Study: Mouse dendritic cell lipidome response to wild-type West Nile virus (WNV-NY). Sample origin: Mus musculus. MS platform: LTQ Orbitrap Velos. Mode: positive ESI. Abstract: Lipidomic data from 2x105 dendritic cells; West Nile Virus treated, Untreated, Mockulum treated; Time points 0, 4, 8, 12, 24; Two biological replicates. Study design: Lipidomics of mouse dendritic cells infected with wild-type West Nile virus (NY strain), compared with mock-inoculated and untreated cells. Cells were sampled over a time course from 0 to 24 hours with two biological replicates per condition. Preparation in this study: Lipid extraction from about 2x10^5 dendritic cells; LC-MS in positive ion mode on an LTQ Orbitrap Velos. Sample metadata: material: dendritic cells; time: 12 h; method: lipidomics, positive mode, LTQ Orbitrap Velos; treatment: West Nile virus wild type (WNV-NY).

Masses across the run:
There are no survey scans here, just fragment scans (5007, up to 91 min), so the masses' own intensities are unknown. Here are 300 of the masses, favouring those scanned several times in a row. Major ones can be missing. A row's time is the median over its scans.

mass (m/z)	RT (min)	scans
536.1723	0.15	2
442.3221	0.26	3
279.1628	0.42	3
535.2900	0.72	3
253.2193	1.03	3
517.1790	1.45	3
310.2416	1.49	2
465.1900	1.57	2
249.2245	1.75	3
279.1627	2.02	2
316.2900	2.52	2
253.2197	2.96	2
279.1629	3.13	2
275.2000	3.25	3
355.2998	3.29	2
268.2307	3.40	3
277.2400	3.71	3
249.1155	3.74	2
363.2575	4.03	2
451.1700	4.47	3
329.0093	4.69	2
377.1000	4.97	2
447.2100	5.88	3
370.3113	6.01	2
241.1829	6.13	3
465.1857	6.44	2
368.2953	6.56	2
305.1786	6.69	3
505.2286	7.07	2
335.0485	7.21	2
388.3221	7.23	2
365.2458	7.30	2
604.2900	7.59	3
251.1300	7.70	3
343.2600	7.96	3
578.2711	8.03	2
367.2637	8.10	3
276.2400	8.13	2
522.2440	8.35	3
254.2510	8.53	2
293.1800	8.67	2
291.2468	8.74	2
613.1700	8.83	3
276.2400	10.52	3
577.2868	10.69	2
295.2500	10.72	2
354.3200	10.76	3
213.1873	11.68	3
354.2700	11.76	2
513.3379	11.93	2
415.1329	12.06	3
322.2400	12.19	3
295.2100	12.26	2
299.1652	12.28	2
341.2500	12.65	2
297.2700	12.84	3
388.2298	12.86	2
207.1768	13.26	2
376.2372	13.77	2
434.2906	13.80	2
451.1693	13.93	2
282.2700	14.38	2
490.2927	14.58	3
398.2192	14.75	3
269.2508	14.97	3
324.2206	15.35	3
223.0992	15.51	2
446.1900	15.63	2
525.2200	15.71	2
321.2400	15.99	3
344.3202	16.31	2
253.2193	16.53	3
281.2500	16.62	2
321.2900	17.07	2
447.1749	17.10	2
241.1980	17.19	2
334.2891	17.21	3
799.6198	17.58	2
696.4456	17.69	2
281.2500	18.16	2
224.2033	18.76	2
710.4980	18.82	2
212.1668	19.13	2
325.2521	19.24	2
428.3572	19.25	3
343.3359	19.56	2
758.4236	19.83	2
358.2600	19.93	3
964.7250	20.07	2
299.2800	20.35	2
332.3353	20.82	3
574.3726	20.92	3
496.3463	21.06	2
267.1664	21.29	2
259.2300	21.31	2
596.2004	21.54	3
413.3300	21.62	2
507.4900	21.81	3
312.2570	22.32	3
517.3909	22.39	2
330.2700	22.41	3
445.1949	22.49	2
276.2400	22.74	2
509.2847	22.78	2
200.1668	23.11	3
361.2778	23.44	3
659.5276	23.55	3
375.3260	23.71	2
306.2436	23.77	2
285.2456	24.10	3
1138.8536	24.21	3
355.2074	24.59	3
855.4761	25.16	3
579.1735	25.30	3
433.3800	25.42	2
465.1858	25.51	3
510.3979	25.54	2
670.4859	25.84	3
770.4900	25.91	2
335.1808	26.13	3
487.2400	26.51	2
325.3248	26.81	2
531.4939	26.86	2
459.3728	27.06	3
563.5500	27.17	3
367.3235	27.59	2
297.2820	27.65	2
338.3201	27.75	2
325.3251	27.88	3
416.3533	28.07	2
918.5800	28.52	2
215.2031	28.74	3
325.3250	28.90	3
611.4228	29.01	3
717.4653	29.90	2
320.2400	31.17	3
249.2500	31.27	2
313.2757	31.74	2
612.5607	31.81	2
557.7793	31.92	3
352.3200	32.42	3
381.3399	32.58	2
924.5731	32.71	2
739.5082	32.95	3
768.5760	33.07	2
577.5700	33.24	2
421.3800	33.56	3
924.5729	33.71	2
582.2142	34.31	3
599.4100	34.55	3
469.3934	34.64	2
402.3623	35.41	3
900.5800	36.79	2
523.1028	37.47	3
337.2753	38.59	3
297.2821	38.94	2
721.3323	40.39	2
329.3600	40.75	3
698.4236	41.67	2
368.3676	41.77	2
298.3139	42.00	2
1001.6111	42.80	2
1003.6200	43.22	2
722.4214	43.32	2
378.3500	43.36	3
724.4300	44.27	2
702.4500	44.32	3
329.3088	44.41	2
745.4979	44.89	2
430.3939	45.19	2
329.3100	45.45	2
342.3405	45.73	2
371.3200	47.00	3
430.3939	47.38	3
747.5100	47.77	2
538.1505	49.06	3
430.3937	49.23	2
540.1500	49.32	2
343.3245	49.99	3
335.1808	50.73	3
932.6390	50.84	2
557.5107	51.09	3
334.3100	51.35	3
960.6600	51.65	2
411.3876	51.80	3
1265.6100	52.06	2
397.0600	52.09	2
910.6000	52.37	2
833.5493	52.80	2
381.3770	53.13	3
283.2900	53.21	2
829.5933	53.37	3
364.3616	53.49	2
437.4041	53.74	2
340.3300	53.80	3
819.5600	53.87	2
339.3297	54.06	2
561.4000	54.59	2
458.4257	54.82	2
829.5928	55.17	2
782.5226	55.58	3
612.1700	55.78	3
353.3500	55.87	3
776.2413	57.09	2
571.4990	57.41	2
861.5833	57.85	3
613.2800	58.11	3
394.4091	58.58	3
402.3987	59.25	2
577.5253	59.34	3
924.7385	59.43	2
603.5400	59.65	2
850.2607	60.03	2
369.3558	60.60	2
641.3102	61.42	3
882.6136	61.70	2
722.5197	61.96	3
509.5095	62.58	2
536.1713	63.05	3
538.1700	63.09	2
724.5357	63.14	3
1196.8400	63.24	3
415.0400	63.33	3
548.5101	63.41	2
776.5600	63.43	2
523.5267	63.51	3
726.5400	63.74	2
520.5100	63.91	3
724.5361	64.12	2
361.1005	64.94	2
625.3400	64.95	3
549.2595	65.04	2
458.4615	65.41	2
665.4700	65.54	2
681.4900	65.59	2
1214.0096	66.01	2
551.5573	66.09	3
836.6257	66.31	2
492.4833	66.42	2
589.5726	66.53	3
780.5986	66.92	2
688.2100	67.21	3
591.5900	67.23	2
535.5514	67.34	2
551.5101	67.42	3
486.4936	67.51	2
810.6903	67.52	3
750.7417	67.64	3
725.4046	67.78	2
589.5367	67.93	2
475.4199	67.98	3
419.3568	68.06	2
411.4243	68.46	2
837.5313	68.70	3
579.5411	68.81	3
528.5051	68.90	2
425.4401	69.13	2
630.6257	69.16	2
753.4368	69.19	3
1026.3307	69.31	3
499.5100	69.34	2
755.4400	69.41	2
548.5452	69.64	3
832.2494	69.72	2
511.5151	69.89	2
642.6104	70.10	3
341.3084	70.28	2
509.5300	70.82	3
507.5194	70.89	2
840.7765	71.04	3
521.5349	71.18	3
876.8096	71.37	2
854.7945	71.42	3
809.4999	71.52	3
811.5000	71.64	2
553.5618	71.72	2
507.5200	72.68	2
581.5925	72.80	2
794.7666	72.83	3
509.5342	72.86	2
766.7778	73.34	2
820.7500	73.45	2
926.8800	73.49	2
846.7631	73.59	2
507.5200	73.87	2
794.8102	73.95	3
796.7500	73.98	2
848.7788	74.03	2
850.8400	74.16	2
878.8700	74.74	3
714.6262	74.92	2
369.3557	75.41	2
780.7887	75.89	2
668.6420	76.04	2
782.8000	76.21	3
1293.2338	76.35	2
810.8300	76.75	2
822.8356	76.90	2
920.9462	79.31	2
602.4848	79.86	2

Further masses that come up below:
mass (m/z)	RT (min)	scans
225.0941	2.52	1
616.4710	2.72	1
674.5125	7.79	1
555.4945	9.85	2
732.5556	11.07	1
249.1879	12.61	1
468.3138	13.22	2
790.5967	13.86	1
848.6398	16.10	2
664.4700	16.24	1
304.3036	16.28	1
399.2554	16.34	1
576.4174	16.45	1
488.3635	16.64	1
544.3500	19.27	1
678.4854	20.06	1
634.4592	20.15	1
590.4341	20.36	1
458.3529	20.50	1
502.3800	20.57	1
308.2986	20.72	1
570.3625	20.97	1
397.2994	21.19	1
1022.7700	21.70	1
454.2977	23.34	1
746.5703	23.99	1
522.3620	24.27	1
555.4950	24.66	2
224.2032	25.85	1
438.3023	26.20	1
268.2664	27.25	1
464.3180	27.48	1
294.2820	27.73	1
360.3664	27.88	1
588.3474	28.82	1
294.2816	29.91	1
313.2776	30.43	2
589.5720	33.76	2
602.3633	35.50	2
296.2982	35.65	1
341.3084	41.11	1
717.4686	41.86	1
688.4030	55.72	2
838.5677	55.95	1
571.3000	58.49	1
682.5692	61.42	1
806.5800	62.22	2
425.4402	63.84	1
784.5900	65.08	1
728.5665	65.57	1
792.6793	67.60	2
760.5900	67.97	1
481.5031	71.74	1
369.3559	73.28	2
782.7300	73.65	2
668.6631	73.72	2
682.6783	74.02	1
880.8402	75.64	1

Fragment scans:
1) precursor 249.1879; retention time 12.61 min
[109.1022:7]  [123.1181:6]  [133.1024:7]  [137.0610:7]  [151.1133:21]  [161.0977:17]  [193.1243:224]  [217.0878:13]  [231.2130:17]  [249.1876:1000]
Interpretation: Tentatively 3',5'-Bis(tert-butyl)-4'-hydroxyacetophenone, CC(=O)c1cc(C(C)(C)C)c(O)c(C(C)(C)C)c1 (C16H24O2, [M+H]+).
Peaks:
  151.1133 = C10H15O+ (C6H10O lost)
  161.0977 = C11H13O+ (C5H12O lost)
  193.1243 = C12H17O2+ (C4H8 lost)
  249.1876 = C16H25O2+ precursor
Possible structures for C16H24O2 [M+H]+ (probability):
  3',5'-Bis(tert-butyl)-4'-hydroxyacetophenone, CC(=O)c1cc(C(C)(C)C)c(O)c(C(C)(C)C)c1 (0.69)
  1-(3,5-ditert-butyl-2-hydroxyphenyl)ethanone, CC(=O)c1cc(C(C)(C)C)cc(C(C)(C)C)c1O (0.03)
  7-tert-butyl-2,2,8-trimethyl-3,4-dihydrochromen-6-ol, Cc1c2c(cc(O)c1C(C)(C)C)CCC(C)(C)O2 (0.03)
  something else (0.25)

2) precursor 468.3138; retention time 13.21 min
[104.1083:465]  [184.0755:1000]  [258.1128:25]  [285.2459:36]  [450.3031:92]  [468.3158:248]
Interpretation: [M+H]+ of LPC 14:0, C22H46NO7P (rule-based lipid annotation). Branching and the place of the chain on the backbone are not determined.
Peaks:
  104.1083 = C5H14NO+
  450.3031 = C22H45NO6P+ (H2O lost)
  468.3158 = C22H47NO7P+ precursor

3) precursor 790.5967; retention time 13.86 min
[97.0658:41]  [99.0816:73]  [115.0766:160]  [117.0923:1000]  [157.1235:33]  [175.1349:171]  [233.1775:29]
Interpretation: Tentatively CC(O)COC(C)COC(C)COC(C)COC(C)COC(C)COC(C)COC(C)COC(C)COC(C)COC(C)COC(C)COC(C)CO (C39H80O14, [M+NH4]+). Likely class: Organooxygen compounds.
Peaks:
  97.0658 = C6H9O+
  99.0816 = C6H11O+
  115.0766 = C6H11O2+
  117.0923 = C6H13O2+
  175.1349 = C9H19O3+
Possible structures for C39H80O14 [M+NH4]+ (probability):
  CC(O)COC(C)COC(C)COC(C)COC(C)COC(C)COC(C)COC(C)COC(C)COC(C)COC(C)COC(C)COC(C)CO (0.60)
  something else (0.40)

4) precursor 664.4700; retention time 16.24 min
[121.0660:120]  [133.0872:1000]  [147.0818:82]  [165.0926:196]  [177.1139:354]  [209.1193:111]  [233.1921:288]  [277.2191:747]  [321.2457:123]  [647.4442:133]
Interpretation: [M+NH4]+ of C34H62O11; a weak lead is Oxtoxynol-10, CC(C)(C)CC(C)(C)c1ccc(OCCOCCOCCOCCOCCOCCOCCOCCOCCOCCO)cc1 or something close to it. Likely class: Benzene and substituted derivatives.
Peaks:
  121.0660 = C8H9O+
  133.0872 = C6H13O3+
  147.0818 = C10H11O+
  165.0926 = C10H13O2+
  177.1139 = C8H17O4+
  209.1193 = C12H17O3+
  233.1921 = C16H25O+
  277.2191 = C18H29O2+
  321.2457 = C20H33O3+
  647.4442 = C34H63O11+ (NH3 lost)
Possible structures for C34H62O11 [M+NH4]+ (probability):
  Oxtoxynol-10, CC(C)(C)CC(C)(C)c1ccc(OCCOCCOCCOCCOCCOCCOCCOCCOCCOCCO)cc1 (0.33)
  CCCCCCCCc1ccc(OCCOCCOCCOCCOCCOCCOCCOCCOCCOCCO)cc1 (0.09)
  CCCCCC(C)(C)c1ccc(OCCOCCOCCOCCOCCOCCOCCOCCOCCOCCO)cc1 (0.03)
  something else (0.55)

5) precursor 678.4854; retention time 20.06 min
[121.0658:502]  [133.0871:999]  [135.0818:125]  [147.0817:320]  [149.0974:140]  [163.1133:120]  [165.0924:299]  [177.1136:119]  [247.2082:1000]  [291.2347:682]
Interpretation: [M+NH4]+ of C35H64O11; a weak lead is CCCCCCCCCc1ccc(OCCOCCOCCOCCOCCOCCOCCOCCOCCOCCO)cc1 or something close to it. Likely class: Phenol ethers.
Peaks:
  121.0658 = C8H9O+
  133.0871 = C6H13O3+
  135.0818 = C9H11O+
  147.0817 = C10H11O+
  149.0974 = C10H13O+
  163.1133 = C11H15O+
  165.0924 = C10H13O2+
  177.1136 = C8H17O4+
  247.2082 = C17H27O+
  291.2347 = C19H31O2+
Possible structures for C35H64O11 [M+NH4]+ (probability):
  CCCCCCCCCc1ccc(OCCOCCOCCOCCOCCOCCOCCOCCOCCOCCO)cc1 (0.34)
  CC(C)CC(C)CC(C)c1ccc(OCCOCCOCCOCCOCCOCCOCCOCCOCCOCCO)cc1 (0.06)
  CCC(C)CCC(CC)c1ccc(OCCOCCOCCOCCOCCOCCOCCOCCOCCOCCO)cc1 (0.06)
  CCCCCCC(C)(C)c1ccc(OCCOCCOCCOCCOCCOCCOCCOCCOCCOCCO)cc1 (0.04)
  CC(C)CCCCCCc1ccc(OCCOCCOCCOCCOCCOCCOCCOCCOCCOCCO)cc1 (0.03)
  something else (0.47)

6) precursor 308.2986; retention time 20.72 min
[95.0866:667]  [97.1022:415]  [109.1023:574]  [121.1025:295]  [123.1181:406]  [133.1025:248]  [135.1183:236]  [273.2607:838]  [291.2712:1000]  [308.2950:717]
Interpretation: Probably FA 20:2 amide, C20H37NO, as [M+H]+.
Peaks:
  95.0866 = C7H11+
  97.1022 = C7H13+
  109.1023 = C8H13+
  121.1025 = C9H13+
  123.1181 = C9H15+
  133.1025 = C10H13+
  135.1183 = C10H15+
  273.2607 = C20H33+ (H2O + NH3 lost)
  291.2712 = C20H35O+ (NH3 lost)
  308.2950 = C20H38NO+ precursor

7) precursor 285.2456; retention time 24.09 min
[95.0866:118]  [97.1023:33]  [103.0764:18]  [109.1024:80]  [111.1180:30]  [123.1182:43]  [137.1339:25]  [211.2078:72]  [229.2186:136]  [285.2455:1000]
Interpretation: A weak lead: MG 14:0, C17H34O4, [M+H-H2O]+.
Peaks:
  95.0866 = C7H11+
  97.1023 = C7H13+
  103.0764 = C5H11O2+
  109.1024 = C8H13+
  111.1180 = C8H15+
  123.1182 = C9H15+
  137.1339 = C10H17+
  211.2078 = C14H27O+ (C3H6O2 lost)
  229.2186 = C14H29O2+ (C3H4O lost)
  285.2455 = C17H33O3+ precursor

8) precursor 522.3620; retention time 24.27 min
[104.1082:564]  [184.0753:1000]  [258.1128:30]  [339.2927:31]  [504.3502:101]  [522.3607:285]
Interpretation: [M+H]+ of LPC 18:1, C26H52NO7P (rule-based lipid annotation).
Peaks:
  104.1082 = C5H14NO+
  184.0753 = C5H15NO4P+
  504.3502 = C26H51NO6P+ (H2O lost)
  522.3607 = C26H53NO7P+ precursor

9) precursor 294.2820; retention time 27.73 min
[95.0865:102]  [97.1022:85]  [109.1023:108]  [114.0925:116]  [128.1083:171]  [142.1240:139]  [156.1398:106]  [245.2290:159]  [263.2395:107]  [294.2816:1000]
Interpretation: Probably FA 18:2 amide of methylamine, C19H35NO, as [M+H]+.
Peaks:
  95.0865 = C7H11+
  97.1022 = C7H13+
  109.1023 = C8H13+
  114.0925 = C6H12NO+
  128.1083 = C7H14NO+
  142.1240 = C8H16NO+
  156.1398 = C9H18NO+
  245.2290 = C18H29+
  263.2395 = C18H31O+ (CH5N lost)
  294.2816 = C19H36NO+ precursor

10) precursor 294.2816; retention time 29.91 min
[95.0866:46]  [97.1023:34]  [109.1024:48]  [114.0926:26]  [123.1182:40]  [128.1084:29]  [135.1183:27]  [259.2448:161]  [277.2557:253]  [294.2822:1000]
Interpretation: Probably FA 19:2 amide, C19H35NO, as [M+H]+.
Peaks:
  95.0866 = C7H11+
  97.1023 = C7H13+
  109.1024 = C8H13+
  114.0926 = C6H12NO+
  123.1182 = C9H15+
  128.1084 = C7H14NO+
  135.1183 = C10H15+
  259.2448 = C19H31+ (H2O + NH3 lost)
  277.2557 = C19H33O+ (NH3 lost)
  294.2822 = C19H36NO+ precursor

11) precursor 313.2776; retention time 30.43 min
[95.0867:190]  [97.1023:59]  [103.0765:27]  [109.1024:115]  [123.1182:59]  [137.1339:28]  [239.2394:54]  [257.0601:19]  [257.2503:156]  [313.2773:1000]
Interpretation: Probably MG 16:0, C19H38O4, as [M+H-H2O]+.
Peaks:
  95.0867 = C7H11+
  97.1023 = C7H13+
  103.0765 = C5H11O2+
  109.1024 = C8H13+
  123.1182 = C9H15+
  137.1339 = C10H17+
  239.2394 = C16H31O+ (C3H6O2 lost)
  257.2503 = C16H33O2+ (C3H4O lost)
  313.2773 = C19H37O3+ precursor

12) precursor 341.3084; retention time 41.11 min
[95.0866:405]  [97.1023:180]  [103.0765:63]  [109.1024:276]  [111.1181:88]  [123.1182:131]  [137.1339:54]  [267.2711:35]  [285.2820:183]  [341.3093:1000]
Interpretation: Probably MG 18:0, C21H42O4, as [M+H-H2O]+.
Peaks:
  95.0866 = C7H11+
  97.1023 = C7H13+
  103.0765 = C5H11O2+
  109.1024 = C8H13+
  111.1181 = C8H15+
  123.1182 = C9H15+
  137.1339 = C10H17+
  267.2711 = C18H35O+ (C3H6O2 lost)
  285.2820 = C18H37O2+ (C3H4O lost)
  341.3093 = C21H41O3+ precursor

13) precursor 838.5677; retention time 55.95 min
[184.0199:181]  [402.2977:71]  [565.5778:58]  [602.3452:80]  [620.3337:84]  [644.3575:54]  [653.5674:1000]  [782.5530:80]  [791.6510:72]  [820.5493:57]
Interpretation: Probably PS 40:5, C46H80NO10P, as [M+H]+.
Peaks:
  184.0199 = C7H7NO3P+
  565.5778 = C41H73+
  602.3452 = C30H53NO9P+
  644.3575 = C32H55NO10P+
  653.5674 = C40H78O4P+
  820.5493 = C46H79NO9P+ (H2O lost)

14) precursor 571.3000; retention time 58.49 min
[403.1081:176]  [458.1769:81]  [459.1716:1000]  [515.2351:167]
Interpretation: [M+Na]+ of C27H50O7P2; a weak lead is Belfosdil, CCCCOP(=O)(CC(CCOc1ccccc1)CP(=O)(OCCCC)OCCCC)OCCCC or something close to it. Likely class: Organic phosphonic acids and derivatives.
Peaks:
  403.1081 = C15H26NaO7P2+
  459.1716 = C19H34NaO7P2+
  515.2351 = C23H42NaO7P2+ (C4H8 lost)
Possible structures for C27H50O7P2 [M+Na]+ (probability):
  Belfosdil, CCCCOP(=O)(CC(CCOc1ccccc1)CP(=O)(OCCCC)OCCCC)OCCCC (0.29)
  something else (0.71)

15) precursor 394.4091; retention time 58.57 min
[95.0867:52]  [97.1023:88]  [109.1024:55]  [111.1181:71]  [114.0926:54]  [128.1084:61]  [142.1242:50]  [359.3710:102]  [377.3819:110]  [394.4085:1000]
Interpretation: Probably FA 26:1 amide, C26H51NO, as [M+H]+.
Peaks:
  95.0867 = C7H11+
  97.1023 = C7H13+
  109.1024 = C8H13+
  111.1181 = C8H15+
  114.0926 = C6H12NO+
  128.1084 = C7H14NO+
  142.1242 = C8H16NO+
  359.3710 = C26H47+ (H2O + NH3 lost)
  377.3819 = C26H49O+ (NH3 lost)
  394.4085 = C26H52NO+ precursor

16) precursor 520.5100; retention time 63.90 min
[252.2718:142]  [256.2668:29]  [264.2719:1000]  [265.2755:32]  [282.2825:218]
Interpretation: ceramide; Cer 18:1;O2/16:0; C34H67NO3; [M+H-H2O]+.
Peaks:
  252.2718 = C17H34N+
  264.2719 = C18H34N+
  282.2825 = C18H36NO+

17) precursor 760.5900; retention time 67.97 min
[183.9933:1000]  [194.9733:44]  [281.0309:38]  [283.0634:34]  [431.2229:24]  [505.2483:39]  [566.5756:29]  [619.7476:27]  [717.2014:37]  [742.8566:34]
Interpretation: A weak lead: PC 34:1, C42H83NO8P, [M]+.

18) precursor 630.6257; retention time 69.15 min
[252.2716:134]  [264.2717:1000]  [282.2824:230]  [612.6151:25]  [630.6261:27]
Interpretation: A weak lead: Cer 42:2;O2, C42H81NO3, [M+H-H2O]+.
Peaks:
  252.2716 = C17H34N+
  264.2717 = C18H34N+
  282.2824 = C18H36NO+
  630.6261 = C42H80NO2+ precursor

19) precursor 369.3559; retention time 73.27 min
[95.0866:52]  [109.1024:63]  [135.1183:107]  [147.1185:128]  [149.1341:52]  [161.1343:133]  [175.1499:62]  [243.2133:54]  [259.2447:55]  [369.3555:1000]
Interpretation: [M+H-H2O]+ of C27H46O; a weak lead is Cholesterol, CC(C)CCCC(C)C1CCC2C3CC=C4CC(O)CCC4(C)C3CCC12C or something close to it. Likely class: Steroids and steroid derivatives.
Peaks:
  95.0866 = C7H11+
  109.1024 = C8H13+
  135.1183 = C10H15+
  147.1185 = C11H15+
  149.1341 = C11H17+
  161.1343 = C12H17+
  175.1499 = C13H19+
  243.2133 = C18H27+
  259.2447 = C19H31+
  369.3555 = C27H45+ precursor
Possible structures for C27H46O [M+H-H2O]+ (probability):
  Cholesterol, CC(C)CCCC(C)C1CCC2C3CC=C4CC(O)CCC4(C)C3CCC12C (0.31)
  something else (0.69)

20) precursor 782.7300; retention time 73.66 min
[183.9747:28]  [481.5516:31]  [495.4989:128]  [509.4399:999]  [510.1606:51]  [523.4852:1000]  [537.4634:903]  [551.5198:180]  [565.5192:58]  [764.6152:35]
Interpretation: Lipid: TG 45:0 (C48H92O6, [M+NH4]+). Sum composition; the individual chains are not resolved.
Peaks:
  565.5192 = C36H69O4+

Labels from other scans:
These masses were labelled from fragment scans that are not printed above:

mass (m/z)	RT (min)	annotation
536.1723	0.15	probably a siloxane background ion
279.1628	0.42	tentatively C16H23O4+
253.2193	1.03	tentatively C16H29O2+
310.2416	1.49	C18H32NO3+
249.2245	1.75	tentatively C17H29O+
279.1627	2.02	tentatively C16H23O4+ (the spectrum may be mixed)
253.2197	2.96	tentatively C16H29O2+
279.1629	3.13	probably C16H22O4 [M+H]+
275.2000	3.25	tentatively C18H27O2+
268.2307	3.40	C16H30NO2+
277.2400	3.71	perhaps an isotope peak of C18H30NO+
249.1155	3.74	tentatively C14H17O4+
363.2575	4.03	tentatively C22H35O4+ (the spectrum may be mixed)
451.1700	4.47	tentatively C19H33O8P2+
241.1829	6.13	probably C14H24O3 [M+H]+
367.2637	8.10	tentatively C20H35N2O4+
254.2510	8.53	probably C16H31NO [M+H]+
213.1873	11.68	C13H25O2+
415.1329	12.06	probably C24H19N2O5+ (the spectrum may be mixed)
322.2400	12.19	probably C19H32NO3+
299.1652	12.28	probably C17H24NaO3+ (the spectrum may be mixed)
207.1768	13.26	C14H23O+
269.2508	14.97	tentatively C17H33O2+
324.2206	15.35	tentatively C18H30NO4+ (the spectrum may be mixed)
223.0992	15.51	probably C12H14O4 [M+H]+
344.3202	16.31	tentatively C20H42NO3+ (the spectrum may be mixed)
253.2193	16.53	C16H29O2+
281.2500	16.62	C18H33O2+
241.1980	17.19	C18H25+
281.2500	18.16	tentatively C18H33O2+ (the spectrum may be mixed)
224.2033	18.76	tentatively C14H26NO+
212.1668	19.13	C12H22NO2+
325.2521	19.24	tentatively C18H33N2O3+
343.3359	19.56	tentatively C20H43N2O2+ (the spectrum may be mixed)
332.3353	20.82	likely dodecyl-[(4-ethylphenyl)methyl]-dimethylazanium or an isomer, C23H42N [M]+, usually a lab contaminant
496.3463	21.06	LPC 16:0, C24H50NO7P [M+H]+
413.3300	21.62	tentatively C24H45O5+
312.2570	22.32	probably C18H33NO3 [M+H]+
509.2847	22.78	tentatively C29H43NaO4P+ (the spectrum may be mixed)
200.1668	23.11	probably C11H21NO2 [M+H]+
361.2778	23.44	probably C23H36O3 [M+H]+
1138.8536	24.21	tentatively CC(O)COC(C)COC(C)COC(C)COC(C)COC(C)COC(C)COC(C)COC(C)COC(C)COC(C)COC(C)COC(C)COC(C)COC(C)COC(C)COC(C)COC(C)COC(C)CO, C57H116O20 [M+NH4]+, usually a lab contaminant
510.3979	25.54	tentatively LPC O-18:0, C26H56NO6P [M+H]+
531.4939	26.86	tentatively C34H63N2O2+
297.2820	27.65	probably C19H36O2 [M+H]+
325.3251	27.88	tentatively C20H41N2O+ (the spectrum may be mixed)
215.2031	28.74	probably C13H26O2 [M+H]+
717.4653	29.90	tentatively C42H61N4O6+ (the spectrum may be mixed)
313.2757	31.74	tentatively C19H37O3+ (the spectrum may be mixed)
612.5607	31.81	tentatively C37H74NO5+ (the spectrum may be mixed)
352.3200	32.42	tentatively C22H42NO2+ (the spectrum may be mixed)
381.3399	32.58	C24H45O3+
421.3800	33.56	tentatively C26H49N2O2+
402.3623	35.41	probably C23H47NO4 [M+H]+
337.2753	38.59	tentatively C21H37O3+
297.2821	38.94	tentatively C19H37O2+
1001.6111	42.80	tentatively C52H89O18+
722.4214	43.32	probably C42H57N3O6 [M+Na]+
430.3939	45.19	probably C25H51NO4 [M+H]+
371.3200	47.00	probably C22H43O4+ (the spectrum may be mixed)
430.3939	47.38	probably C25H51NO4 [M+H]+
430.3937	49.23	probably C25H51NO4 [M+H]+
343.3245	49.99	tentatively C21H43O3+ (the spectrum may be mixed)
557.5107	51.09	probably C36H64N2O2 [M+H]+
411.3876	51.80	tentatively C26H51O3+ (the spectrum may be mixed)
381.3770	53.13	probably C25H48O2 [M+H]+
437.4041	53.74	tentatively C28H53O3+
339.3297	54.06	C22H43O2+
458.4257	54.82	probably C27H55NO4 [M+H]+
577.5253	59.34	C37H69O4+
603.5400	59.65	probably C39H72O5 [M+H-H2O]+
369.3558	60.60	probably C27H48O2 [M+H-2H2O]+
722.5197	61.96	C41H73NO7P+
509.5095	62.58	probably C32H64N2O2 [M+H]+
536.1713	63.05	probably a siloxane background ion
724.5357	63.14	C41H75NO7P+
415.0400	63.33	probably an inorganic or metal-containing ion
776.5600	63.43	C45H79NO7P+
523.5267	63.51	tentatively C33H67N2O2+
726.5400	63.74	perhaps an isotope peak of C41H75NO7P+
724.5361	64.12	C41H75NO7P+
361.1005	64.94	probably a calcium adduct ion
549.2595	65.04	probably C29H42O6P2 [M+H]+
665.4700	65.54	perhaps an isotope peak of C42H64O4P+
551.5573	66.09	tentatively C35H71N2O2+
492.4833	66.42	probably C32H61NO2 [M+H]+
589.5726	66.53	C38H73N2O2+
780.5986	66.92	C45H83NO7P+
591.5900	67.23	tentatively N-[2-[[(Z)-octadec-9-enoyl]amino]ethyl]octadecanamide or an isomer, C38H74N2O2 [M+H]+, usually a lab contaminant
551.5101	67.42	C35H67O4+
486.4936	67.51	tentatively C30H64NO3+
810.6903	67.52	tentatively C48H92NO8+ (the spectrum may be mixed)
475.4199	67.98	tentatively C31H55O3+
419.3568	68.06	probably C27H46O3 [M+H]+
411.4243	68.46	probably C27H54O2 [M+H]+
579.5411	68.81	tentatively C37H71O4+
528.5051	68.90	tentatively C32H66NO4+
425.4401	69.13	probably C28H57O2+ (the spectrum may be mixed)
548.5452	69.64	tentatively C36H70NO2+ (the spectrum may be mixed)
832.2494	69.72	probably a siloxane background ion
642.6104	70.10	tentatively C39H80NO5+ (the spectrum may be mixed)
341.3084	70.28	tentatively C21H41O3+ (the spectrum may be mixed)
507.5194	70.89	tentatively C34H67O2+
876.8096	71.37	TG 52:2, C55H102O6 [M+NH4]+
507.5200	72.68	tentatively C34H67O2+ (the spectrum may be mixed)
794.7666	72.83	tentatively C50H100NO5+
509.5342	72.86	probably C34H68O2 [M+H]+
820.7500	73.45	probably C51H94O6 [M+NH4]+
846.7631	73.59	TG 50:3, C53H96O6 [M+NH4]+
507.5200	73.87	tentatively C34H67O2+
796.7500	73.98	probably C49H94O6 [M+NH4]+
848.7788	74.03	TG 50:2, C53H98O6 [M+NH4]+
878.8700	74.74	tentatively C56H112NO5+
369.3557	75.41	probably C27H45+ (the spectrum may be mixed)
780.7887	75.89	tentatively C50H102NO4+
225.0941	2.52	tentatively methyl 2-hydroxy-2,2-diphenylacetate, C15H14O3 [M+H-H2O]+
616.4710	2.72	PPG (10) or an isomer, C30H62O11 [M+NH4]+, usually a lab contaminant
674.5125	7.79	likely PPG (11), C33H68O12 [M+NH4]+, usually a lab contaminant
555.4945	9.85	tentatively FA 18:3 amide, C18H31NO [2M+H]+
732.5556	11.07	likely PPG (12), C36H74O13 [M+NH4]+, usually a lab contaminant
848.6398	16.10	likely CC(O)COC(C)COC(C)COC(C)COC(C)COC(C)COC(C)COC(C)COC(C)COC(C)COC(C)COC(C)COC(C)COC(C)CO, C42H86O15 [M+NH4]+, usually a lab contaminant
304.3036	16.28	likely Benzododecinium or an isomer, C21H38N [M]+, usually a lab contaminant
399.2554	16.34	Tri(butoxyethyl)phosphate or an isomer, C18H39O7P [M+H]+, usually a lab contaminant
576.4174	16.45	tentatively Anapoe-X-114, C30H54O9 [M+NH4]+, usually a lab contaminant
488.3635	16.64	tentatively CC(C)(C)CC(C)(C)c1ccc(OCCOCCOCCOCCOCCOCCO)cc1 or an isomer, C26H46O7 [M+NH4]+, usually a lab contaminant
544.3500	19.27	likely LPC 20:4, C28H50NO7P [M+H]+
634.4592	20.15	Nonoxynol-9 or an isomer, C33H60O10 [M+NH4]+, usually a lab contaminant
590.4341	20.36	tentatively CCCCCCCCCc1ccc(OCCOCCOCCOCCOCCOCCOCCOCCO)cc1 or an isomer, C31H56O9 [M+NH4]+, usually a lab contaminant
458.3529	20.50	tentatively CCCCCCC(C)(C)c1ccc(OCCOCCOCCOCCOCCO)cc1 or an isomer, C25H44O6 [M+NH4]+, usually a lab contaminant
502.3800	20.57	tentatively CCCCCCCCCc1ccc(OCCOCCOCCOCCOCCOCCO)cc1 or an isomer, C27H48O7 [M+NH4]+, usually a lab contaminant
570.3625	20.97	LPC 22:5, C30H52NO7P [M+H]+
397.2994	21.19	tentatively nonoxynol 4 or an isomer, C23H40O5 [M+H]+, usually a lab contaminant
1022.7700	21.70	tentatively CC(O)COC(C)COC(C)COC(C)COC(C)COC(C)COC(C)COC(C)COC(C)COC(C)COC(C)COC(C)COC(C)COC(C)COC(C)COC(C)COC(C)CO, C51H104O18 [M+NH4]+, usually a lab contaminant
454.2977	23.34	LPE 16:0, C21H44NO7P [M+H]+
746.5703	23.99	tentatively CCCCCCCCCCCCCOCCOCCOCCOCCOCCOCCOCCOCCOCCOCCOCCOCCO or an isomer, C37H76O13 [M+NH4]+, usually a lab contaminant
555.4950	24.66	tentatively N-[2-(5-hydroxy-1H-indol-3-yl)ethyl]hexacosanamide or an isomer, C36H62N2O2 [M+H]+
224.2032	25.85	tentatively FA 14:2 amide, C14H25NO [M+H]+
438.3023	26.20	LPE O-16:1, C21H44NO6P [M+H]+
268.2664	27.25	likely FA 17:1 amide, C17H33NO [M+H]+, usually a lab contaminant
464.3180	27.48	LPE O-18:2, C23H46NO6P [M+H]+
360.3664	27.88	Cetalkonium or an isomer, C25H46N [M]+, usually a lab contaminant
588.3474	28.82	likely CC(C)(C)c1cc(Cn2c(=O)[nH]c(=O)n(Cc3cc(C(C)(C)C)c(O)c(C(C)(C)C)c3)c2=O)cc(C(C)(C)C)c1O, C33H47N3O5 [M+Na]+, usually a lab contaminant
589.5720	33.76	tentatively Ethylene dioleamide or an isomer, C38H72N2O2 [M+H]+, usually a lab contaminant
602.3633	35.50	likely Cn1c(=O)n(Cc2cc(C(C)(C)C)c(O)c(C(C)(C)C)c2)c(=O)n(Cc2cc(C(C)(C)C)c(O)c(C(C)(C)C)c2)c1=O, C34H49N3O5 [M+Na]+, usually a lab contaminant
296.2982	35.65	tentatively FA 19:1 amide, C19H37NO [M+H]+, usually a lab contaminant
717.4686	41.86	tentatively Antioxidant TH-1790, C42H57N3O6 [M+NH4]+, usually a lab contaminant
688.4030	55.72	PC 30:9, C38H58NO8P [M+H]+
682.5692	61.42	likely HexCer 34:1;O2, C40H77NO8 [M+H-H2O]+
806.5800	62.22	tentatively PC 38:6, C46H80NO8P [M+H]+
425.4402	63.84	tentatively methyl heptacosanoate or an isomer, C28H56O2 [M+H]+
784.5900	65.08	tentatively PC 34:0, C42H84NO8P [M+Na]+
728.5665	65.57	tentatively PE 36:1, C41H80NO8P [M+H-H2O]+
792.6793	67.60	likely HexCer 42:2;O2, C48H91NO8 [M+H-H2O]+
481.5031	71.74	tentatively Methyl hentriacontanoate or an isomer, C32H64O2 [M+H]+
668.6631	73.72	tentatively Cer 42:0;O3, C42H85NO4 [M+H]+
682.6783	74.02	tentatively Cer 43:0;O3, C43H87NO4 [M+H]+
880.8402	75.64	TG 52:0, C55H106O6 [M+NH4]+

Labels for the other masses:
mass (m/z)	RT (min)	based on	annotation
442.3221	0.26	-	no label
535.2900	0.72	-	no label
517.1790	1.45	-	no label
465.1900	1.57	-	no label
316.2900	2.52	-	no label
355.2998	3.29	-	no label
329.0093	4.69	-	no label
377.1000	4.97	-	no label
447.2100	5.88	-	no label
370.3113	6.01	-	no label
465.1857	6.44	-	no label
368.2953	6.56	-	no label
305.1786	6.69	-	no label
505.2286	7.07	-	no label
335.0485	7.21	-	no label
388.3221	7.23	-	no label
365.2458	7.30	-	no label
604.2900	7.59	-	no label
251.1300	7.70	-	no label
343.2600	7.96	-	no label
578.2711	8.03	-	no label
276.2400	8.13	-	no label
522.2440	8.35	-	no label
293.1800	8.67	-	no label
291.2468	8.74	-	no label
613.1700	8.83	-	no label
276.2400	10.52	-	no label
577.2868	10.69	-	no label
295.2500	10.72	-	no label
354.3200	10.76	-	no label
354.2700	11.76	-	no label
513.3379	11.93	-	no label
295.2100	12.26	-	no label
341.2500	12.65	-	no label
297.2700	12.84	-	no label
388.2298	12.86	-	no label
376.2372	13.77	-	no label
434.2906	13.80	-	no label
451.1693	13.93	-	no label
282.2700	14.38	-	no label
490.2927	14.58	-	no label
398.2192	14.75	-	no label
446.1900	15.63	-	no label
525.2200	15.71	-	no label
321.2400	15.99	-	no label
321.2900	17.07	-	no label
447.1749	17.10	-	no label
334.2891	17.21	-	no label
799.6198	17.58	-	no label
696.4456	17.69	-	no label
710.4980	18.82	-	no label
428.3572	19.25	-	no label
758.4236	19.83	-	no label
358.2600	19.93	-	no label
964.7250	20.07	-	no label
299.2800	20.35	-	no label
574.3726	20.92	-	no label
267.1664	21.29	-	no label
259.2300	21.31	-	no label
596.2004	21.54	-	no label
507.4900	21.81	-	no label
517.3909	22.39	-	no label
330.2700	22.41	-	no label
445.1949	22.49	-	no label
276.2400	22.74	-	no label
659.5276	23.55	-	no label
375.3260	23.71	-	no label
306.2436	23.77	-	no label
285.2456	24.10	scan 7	tentatively MG 14:0, C17H34O4 [M+H-H2O]+
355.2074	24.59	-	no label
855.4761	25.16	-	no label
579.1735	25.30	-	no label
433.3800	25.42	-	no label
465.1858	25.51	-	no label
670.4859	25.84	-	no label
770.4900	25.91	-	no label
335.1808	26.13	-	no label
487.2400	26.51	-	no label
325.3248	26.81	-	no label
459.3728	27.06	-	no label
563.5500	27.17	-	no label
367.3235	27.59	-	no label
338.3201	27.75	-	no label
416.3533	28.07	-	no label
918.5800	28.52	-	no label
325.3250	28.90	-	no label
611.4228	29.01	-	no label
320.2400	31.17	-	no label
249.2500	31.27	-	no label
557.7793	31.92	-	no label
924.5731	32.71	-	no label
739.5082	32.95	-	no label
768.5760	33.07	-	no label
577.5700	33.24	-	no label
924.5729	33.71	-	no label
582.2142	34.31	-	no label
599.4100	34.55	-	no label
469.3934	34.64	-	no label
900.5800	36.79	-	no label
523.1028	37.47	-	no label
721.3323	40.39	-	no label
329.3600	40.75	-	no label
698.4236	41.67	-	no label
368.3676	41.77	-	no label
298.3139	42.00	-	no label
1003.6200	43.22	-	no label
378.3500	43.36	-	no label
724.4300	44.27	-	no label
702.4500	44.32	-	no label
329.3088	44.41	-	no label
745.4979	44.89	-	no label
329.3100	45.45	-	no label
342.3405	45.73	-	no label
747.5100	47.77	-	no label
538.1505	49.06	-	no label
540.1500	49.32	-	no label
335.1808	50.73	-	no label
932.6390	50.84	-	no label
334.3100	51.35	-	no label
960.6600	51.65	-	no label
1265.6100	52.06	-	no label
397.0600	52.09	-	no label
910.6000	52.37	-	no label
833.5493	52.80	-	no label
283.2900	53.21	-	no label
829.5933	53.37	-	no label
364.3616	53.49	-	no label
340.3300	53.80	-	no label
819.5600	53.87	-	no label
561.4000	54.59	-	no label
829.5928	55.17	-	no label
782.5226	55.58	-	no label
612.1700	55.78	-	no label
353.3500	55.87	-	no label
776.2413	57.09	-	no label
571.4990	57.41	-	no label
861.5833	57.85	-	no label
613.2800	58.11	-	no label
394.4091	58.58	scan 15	likely FA 26:1 amide, C26H51NO [M+H]+, usually a lab contaminant
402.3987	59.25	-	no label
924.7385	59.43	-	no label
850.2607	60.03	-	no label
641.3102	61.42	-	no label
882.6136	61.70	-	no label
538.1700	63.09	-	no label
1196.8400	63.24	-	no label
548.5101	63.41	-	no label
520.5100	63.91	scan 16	Cer 18:1;O2/16:0, C34H67NO3 [M+H-H2O]+
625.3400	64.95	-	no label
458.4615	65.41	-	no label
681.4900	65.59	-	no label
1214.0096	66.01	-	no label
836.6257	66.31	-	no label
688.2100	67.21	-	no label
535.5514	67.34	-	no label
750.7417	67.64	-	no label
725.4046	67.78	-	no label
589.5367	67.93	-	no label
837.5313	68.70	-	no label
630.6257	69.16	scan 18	tentatively Cer 42:2;O2, C42H81NO3 [M+H-H2O]+
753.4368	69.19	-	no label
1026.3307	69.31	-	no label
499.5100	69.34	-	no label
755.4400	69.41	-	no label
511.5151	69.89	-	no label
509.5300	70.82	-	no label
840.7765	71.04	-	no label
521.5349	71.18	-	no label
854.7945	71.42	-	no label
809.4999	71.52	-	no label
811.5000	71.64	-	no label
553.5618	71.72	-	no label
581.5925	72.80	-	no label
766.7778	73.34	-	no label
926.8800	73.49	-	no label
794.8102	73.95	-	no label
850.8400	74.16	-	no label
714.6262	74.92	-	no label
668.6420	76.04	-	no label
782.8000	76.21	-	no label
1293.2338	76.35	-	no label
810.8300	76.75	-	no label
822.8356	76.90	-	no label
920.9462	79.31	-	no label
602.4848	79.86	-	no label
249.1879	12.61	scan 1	tentatively 3',5'-Bis(tert-butyl)-4'-hydroxyacetophenone, C16H24O2 [M+H]+, usually a lab contaminant
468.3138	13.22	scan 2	LPC 14:0, C22H46NO7P [M+H]+
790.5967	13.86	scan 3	tentatively CC(O)COC(C)COC(C)COC(C)COC(C)COC(C)COC(C)COC(C)COC(C)COC(C)COC(C)COC(C)COC(C)CO, C39H80O14 [M+NH4]+, usually a lab contaminant
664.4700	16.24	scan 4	tentatively Oxtoxynol-10 or an isomer, C34H62O11 [M+NH4]+, usually a lab contaminant
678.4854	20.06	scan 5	tentatively CCCCCCCCCc1ccc(OCCOCCOCCOCCOCCOCCOCCOCCOCCOCCO)cc1 or an isomer, C35H64O11 [M+NH4]+, usually a lab contaminant
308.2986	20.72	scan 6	likely FA 20:2 amide, C20H37NO [M+H]+
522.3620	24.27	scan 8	LPC 18:1, C26H52NO7P [M+H]+
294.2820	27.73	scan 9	likely FA 18:2 amide of methylamine, C19H35NO [M+H]+
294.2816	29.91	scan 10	likely FA 19:2 amide, C19H35NO [M+H]+
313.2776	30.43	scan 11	likely MG 16:0, C19H38O4 [M+H-H2O]+
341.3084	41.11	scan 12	likely MG 18:0, C21H42O4 [M+H-H2O]+
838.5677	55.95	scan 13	likely PS 40:5, C46H80NO10P [M+H]+
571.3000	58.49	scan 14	tentatively Belfosdil or an isomer, C27H50O7P2 [M+Na]+
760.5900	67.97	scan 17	tentatively PC 34:1, C42H83NO8P [M]+
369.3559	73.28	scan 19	tentatively Cholesterol or an isomer, C27H46O [M+H-H2O]+
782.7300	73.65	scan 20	TG 45:0, C48H92O6 [M+NH4]+

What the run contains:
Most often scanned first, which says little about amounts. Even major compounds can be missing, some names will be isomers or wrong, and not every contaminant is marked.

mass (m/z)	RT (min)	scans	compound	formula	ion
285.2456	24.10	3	tentatively MG 14:0	C17H34O4	[M+H-H2O]+
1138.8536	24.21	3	tentatively CC(O)COC(C)COC(C)COC(C)COC(C)COC(C)COC(C)COC(C)COC(C)COC(C)COC(C)COC(C)COC(C)COC(C)COC(C)COC(C)COC(C)COC(C)COC(C)CO, usually a lab contaminant	C57H116O20	[M+NH4]+
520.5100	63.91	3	Cer 18:1;O2/16:0	C34H67NO3	[M+H-H2O]+
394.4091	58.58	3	likely FA 26:1 amide, usually a lab contaminant	C26H51NO	[M+H]+
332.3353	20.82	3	likely dodecyl-[(4-ethylphenyl)methyl]-dimethylazanium or an isomer, usually a lab contaminant	C23H42N	[M]+
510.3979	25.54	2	tentatively LPC O-18:0	C26H56NO6P	[M+H]+
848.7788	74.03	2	TG 50:2	C53H98O6	[M+NH4]+
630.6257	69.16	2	tentatively Cer 42:2;O2	C42H81NO3	[M+H-H2O]+
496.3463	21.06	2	LPC 16:0	C24H50NO7P	[M+H]+
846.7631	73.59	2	TG 50:3	C53H96O6	[M+NH4]+
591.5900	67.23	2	tentatively N-[2-[[(Z)-octadec-9-enoyl]amino]ethyl]octadecanamide or an isomer, usually a lab contaminant	C38H74N2O2	[M+H]+
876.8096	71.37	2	TG 52:2	C55H102O6	[M+NH4]+
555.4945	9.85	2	tentatively FA 18:3 amide	C18H31NO	[2M+H]+
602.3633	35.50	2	likely Cn1c(=O)n(Cc2cc(C(C)(C)C)c(O)c(C(C)(C)C)c2)c(=O)n(Cc2cc(C(C)(C)C)c(O)c(C(C)(C)C)c2)c1=O, usually a lab contaminant	C34H49N3O5	[M+Na]+
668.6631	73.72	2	tentatively Cer 42:0;O3	C42H85NO4	[M+H]+
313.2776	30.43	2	likely MG 16:0	C19H38O4	[M+H-H2O]+
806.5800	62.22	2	tentatively PC 38:6	C46H80NO8P	[M+H]+
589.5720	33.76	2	tentatively Ethylene dioleamide or an isomer, usually a lab contaminant	C38H72N2O2	[M+H]+
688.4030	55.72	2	PC 30:9	C38H58NO8P	[M+H]+
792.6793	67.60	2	likely HexCer 42:2;O2	C48H91NO8	[M+H-H2O]+
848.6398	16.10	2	likely CC(O)COC(C)COC(C)COC(C)COC(C)COC(C)COC(C)COC(C)COC(C)COC(C)COC(C)COC(C)COC(C)COC(C)CO, usually a lab contaminant	C42H86O15	[M+NH4]+
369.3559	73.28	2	tentatively Cholesterol or an isomer	C27H46O	[M+H-H2O]+
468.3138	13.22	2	LPC 14:0	C22H46NO7P	[M+H]+
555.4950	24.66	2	tentatively N-[2-(5-hydroxy-1H-indol-3-yl)ethyl]hexacosanamide or an isomer	C36H62N2O2	[M+H]+
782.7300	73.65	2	TG 45:0	C48H92O6	[M+NH4]+
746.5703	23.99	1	tentatively CCCCCCCCCCCCCOCCOCCOCCOCCOCCOCCOCCOCCOCCOCCOCCOCCO or an isomer, usually a lab contaminant	C37H76O13	[M+NH4]+
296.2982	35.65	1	tentatively FA 19:1 amide, usually a lab contaminant	C19H37NO	[M+H]+
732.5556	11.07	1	likely PPG (12), usually a lab contaminant	C36H74O13	[M+NH4]+
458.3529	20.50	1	tentatively CCCCCCC(C)(C)c1ccc(OCCOCCOCCOCCOCCO)cc1 or an isomer, usually a lab contaminant	C25H44O6	[M+NH4]+
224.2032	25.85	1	tentatively FA 14:2 amide	C14H25NO	[M+H]+
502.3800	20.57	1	tentatively CCCCCCCCCc1ccc(OCCOCCOCCOCCOCCOCCO)cc1 or an isomer, usually a lab contaminant	C27H48O7	[M+NH4]+
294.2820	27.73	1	likely FA 18:2 amide of methylamine	C19H35NO	[M+H]+
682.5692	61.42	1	likely HexCer 34:1;O2	C40H77NO8	[M+H-H2O]+
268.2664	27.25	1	likely FA 17:1 amide, usually a lab contaminant	C17H33NO	[M+H]+
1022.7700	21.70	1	tentatively CC(O)COC(C)COC(C)COC(C)COC(C)COC(C)COC(C)COC(C)COC(C)COC(C)COC(C)COC(C)COC(C)COC(C)COC(C)COC(C)COC(C)CO, usually a lab contaminant	C51H104O18	[M+NH4]+
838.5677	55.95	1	likely PS 40:5	C46H80NO10P	[M+H]+
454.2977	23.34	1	LPE 16:0	C21H44NO7P	[M+H]+
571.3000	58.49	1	tentatively Belfosdil or an isomer	C27H50O7P2	[M+Na]+
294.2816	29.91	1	likely FA 19:2 amide	C19H35NO	[M+H]+
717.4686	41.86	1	tentatively Antioxidant TH-1790, usually a lab contaminant	C42H57N3O6	[M+NH4]+
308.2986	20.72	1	likely FA 20:2 amide	C20H37NO	[M+H]+
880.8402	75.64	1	TG 52:0	C55H106O6	[M+NH4]+
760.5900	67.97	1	tentatively PC 34:1	C42H83NO8P	[M]+
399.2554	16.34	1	Tri(butoxyethyl)phosphate or an isomer, usually a lab contaminant	C18H39O7P	[M+H]+
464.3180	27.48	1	LPE O-18:2	C23H46NO6P	[M+H]+
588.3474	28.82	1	likely CC(C)(C)c1cc(Cn2c(=O)[nH]c(=O)n(Cc3cc(C(C)(C)C)c(O)c(C(C)(C)C)c3)c2=O)cc(C(C)(C)C)c1O, usually a lab contaminant	C33H47N3O5	[M+Na]+
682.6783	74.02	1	tentatively Cer 43:0;O3	C43H87NO4	[M+H]+
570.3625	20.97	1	LPC 22:5	C30H52NO7P	[M+H]+
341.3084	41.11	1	likely MG 18:0	C21H42O4	[M+H-H2O]+
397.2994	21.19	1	tentatively nonoxynol 4 or an isomer, usually a lab contaminant	C23H40O5	[M+H]+
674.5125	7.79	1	likely PPG (11), usually a lab contaminant	C33H68O12	[M+NH4]+
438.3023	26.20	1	LPE O-16:1	C21H44NO6P	[M+H]+
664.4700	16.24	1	tentatively Oxtoxynol-10 or an isomer, usually a lab contaminant	C34H62O11	[M+NH4]+
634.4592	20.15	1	Nonoxynol-9 or an isomer, usually a lab contaminant	C33H60O10	[M+NH4]+
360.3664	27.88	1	Cetalkonium or an isomer, usually a lab contaminant	C25H46N	[M]+
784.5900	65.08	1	tentatively PC 34:0	C42H84NO8P	[M+Na]+
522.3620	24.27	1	LPC 18:1	C26H52NO7P	[M+H]+
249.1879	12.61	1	tentatively 3',5'-Bis(tert-butyl)-4'-hydroxyacetophenone, usually a lab contaminant	C16H24O2	[M+H]+
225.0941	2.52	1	tentatively methyl 2-hydroxy-2,2-diphenylacetate	C15H14O3	[M+H-H2O]+
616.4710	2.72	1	PPG (10) or an isomer, usually a lab contaminant	C30H62O11	[M+NH4]+
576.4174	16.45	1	tentatively Anapoe-X-114, usually a lab contaminant	C30H54O9	[M+NH4]+
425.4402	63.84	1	tentatively methyl heptacosanoate or an isomer	C28H56O2	[M+H]+
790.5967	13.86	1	tentatively CC(O)COC(C)COC(C)COC(C)COC(C)COC(C)COC(C)COC(C)COC(C)COC(C)COC(C)COC(C)COC(C)CO, usually a lab contaminant	C39H80O14	[M+NH4]+
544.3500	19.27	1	likely LPC 20:4	C28H50NO7P	[M+H]+
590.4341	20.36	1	tentatively CCCCCCCCCc1ccc(OCCOCCOCCOCCOCCOCCOCCOCCO)cc1 or an isomer, usually a lab contaminant	C31H56O9	[M+NH4]+
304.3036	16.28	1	likely Benzododecinium or an isomer, usually a lab contaminant	C21H38N	[M]+
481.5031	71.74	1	tentatively Methyl hentriacontanoate or an isomer	C32H64O2	[M+H]+
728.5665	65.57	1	tentatively PE 36:1	C41H80NO8P	[M+H-H2O]+
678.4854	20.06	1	tentatively CCCCCCCCCc1ccc(OCCOCCOCCOCCOCCOCCOCCOCCOCCOCCO)cc1 or an isomer, usually a lab contaminant	C35H64O11	[M+NH4]+
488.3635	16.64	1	tentatively CC(C)(C)CC(C)(C)c1ccc(OCCOCCOCCOCCOCCOCCO)cc1 or an isomer, usually a lab contaminant	C26H46O7	[M+NH4]+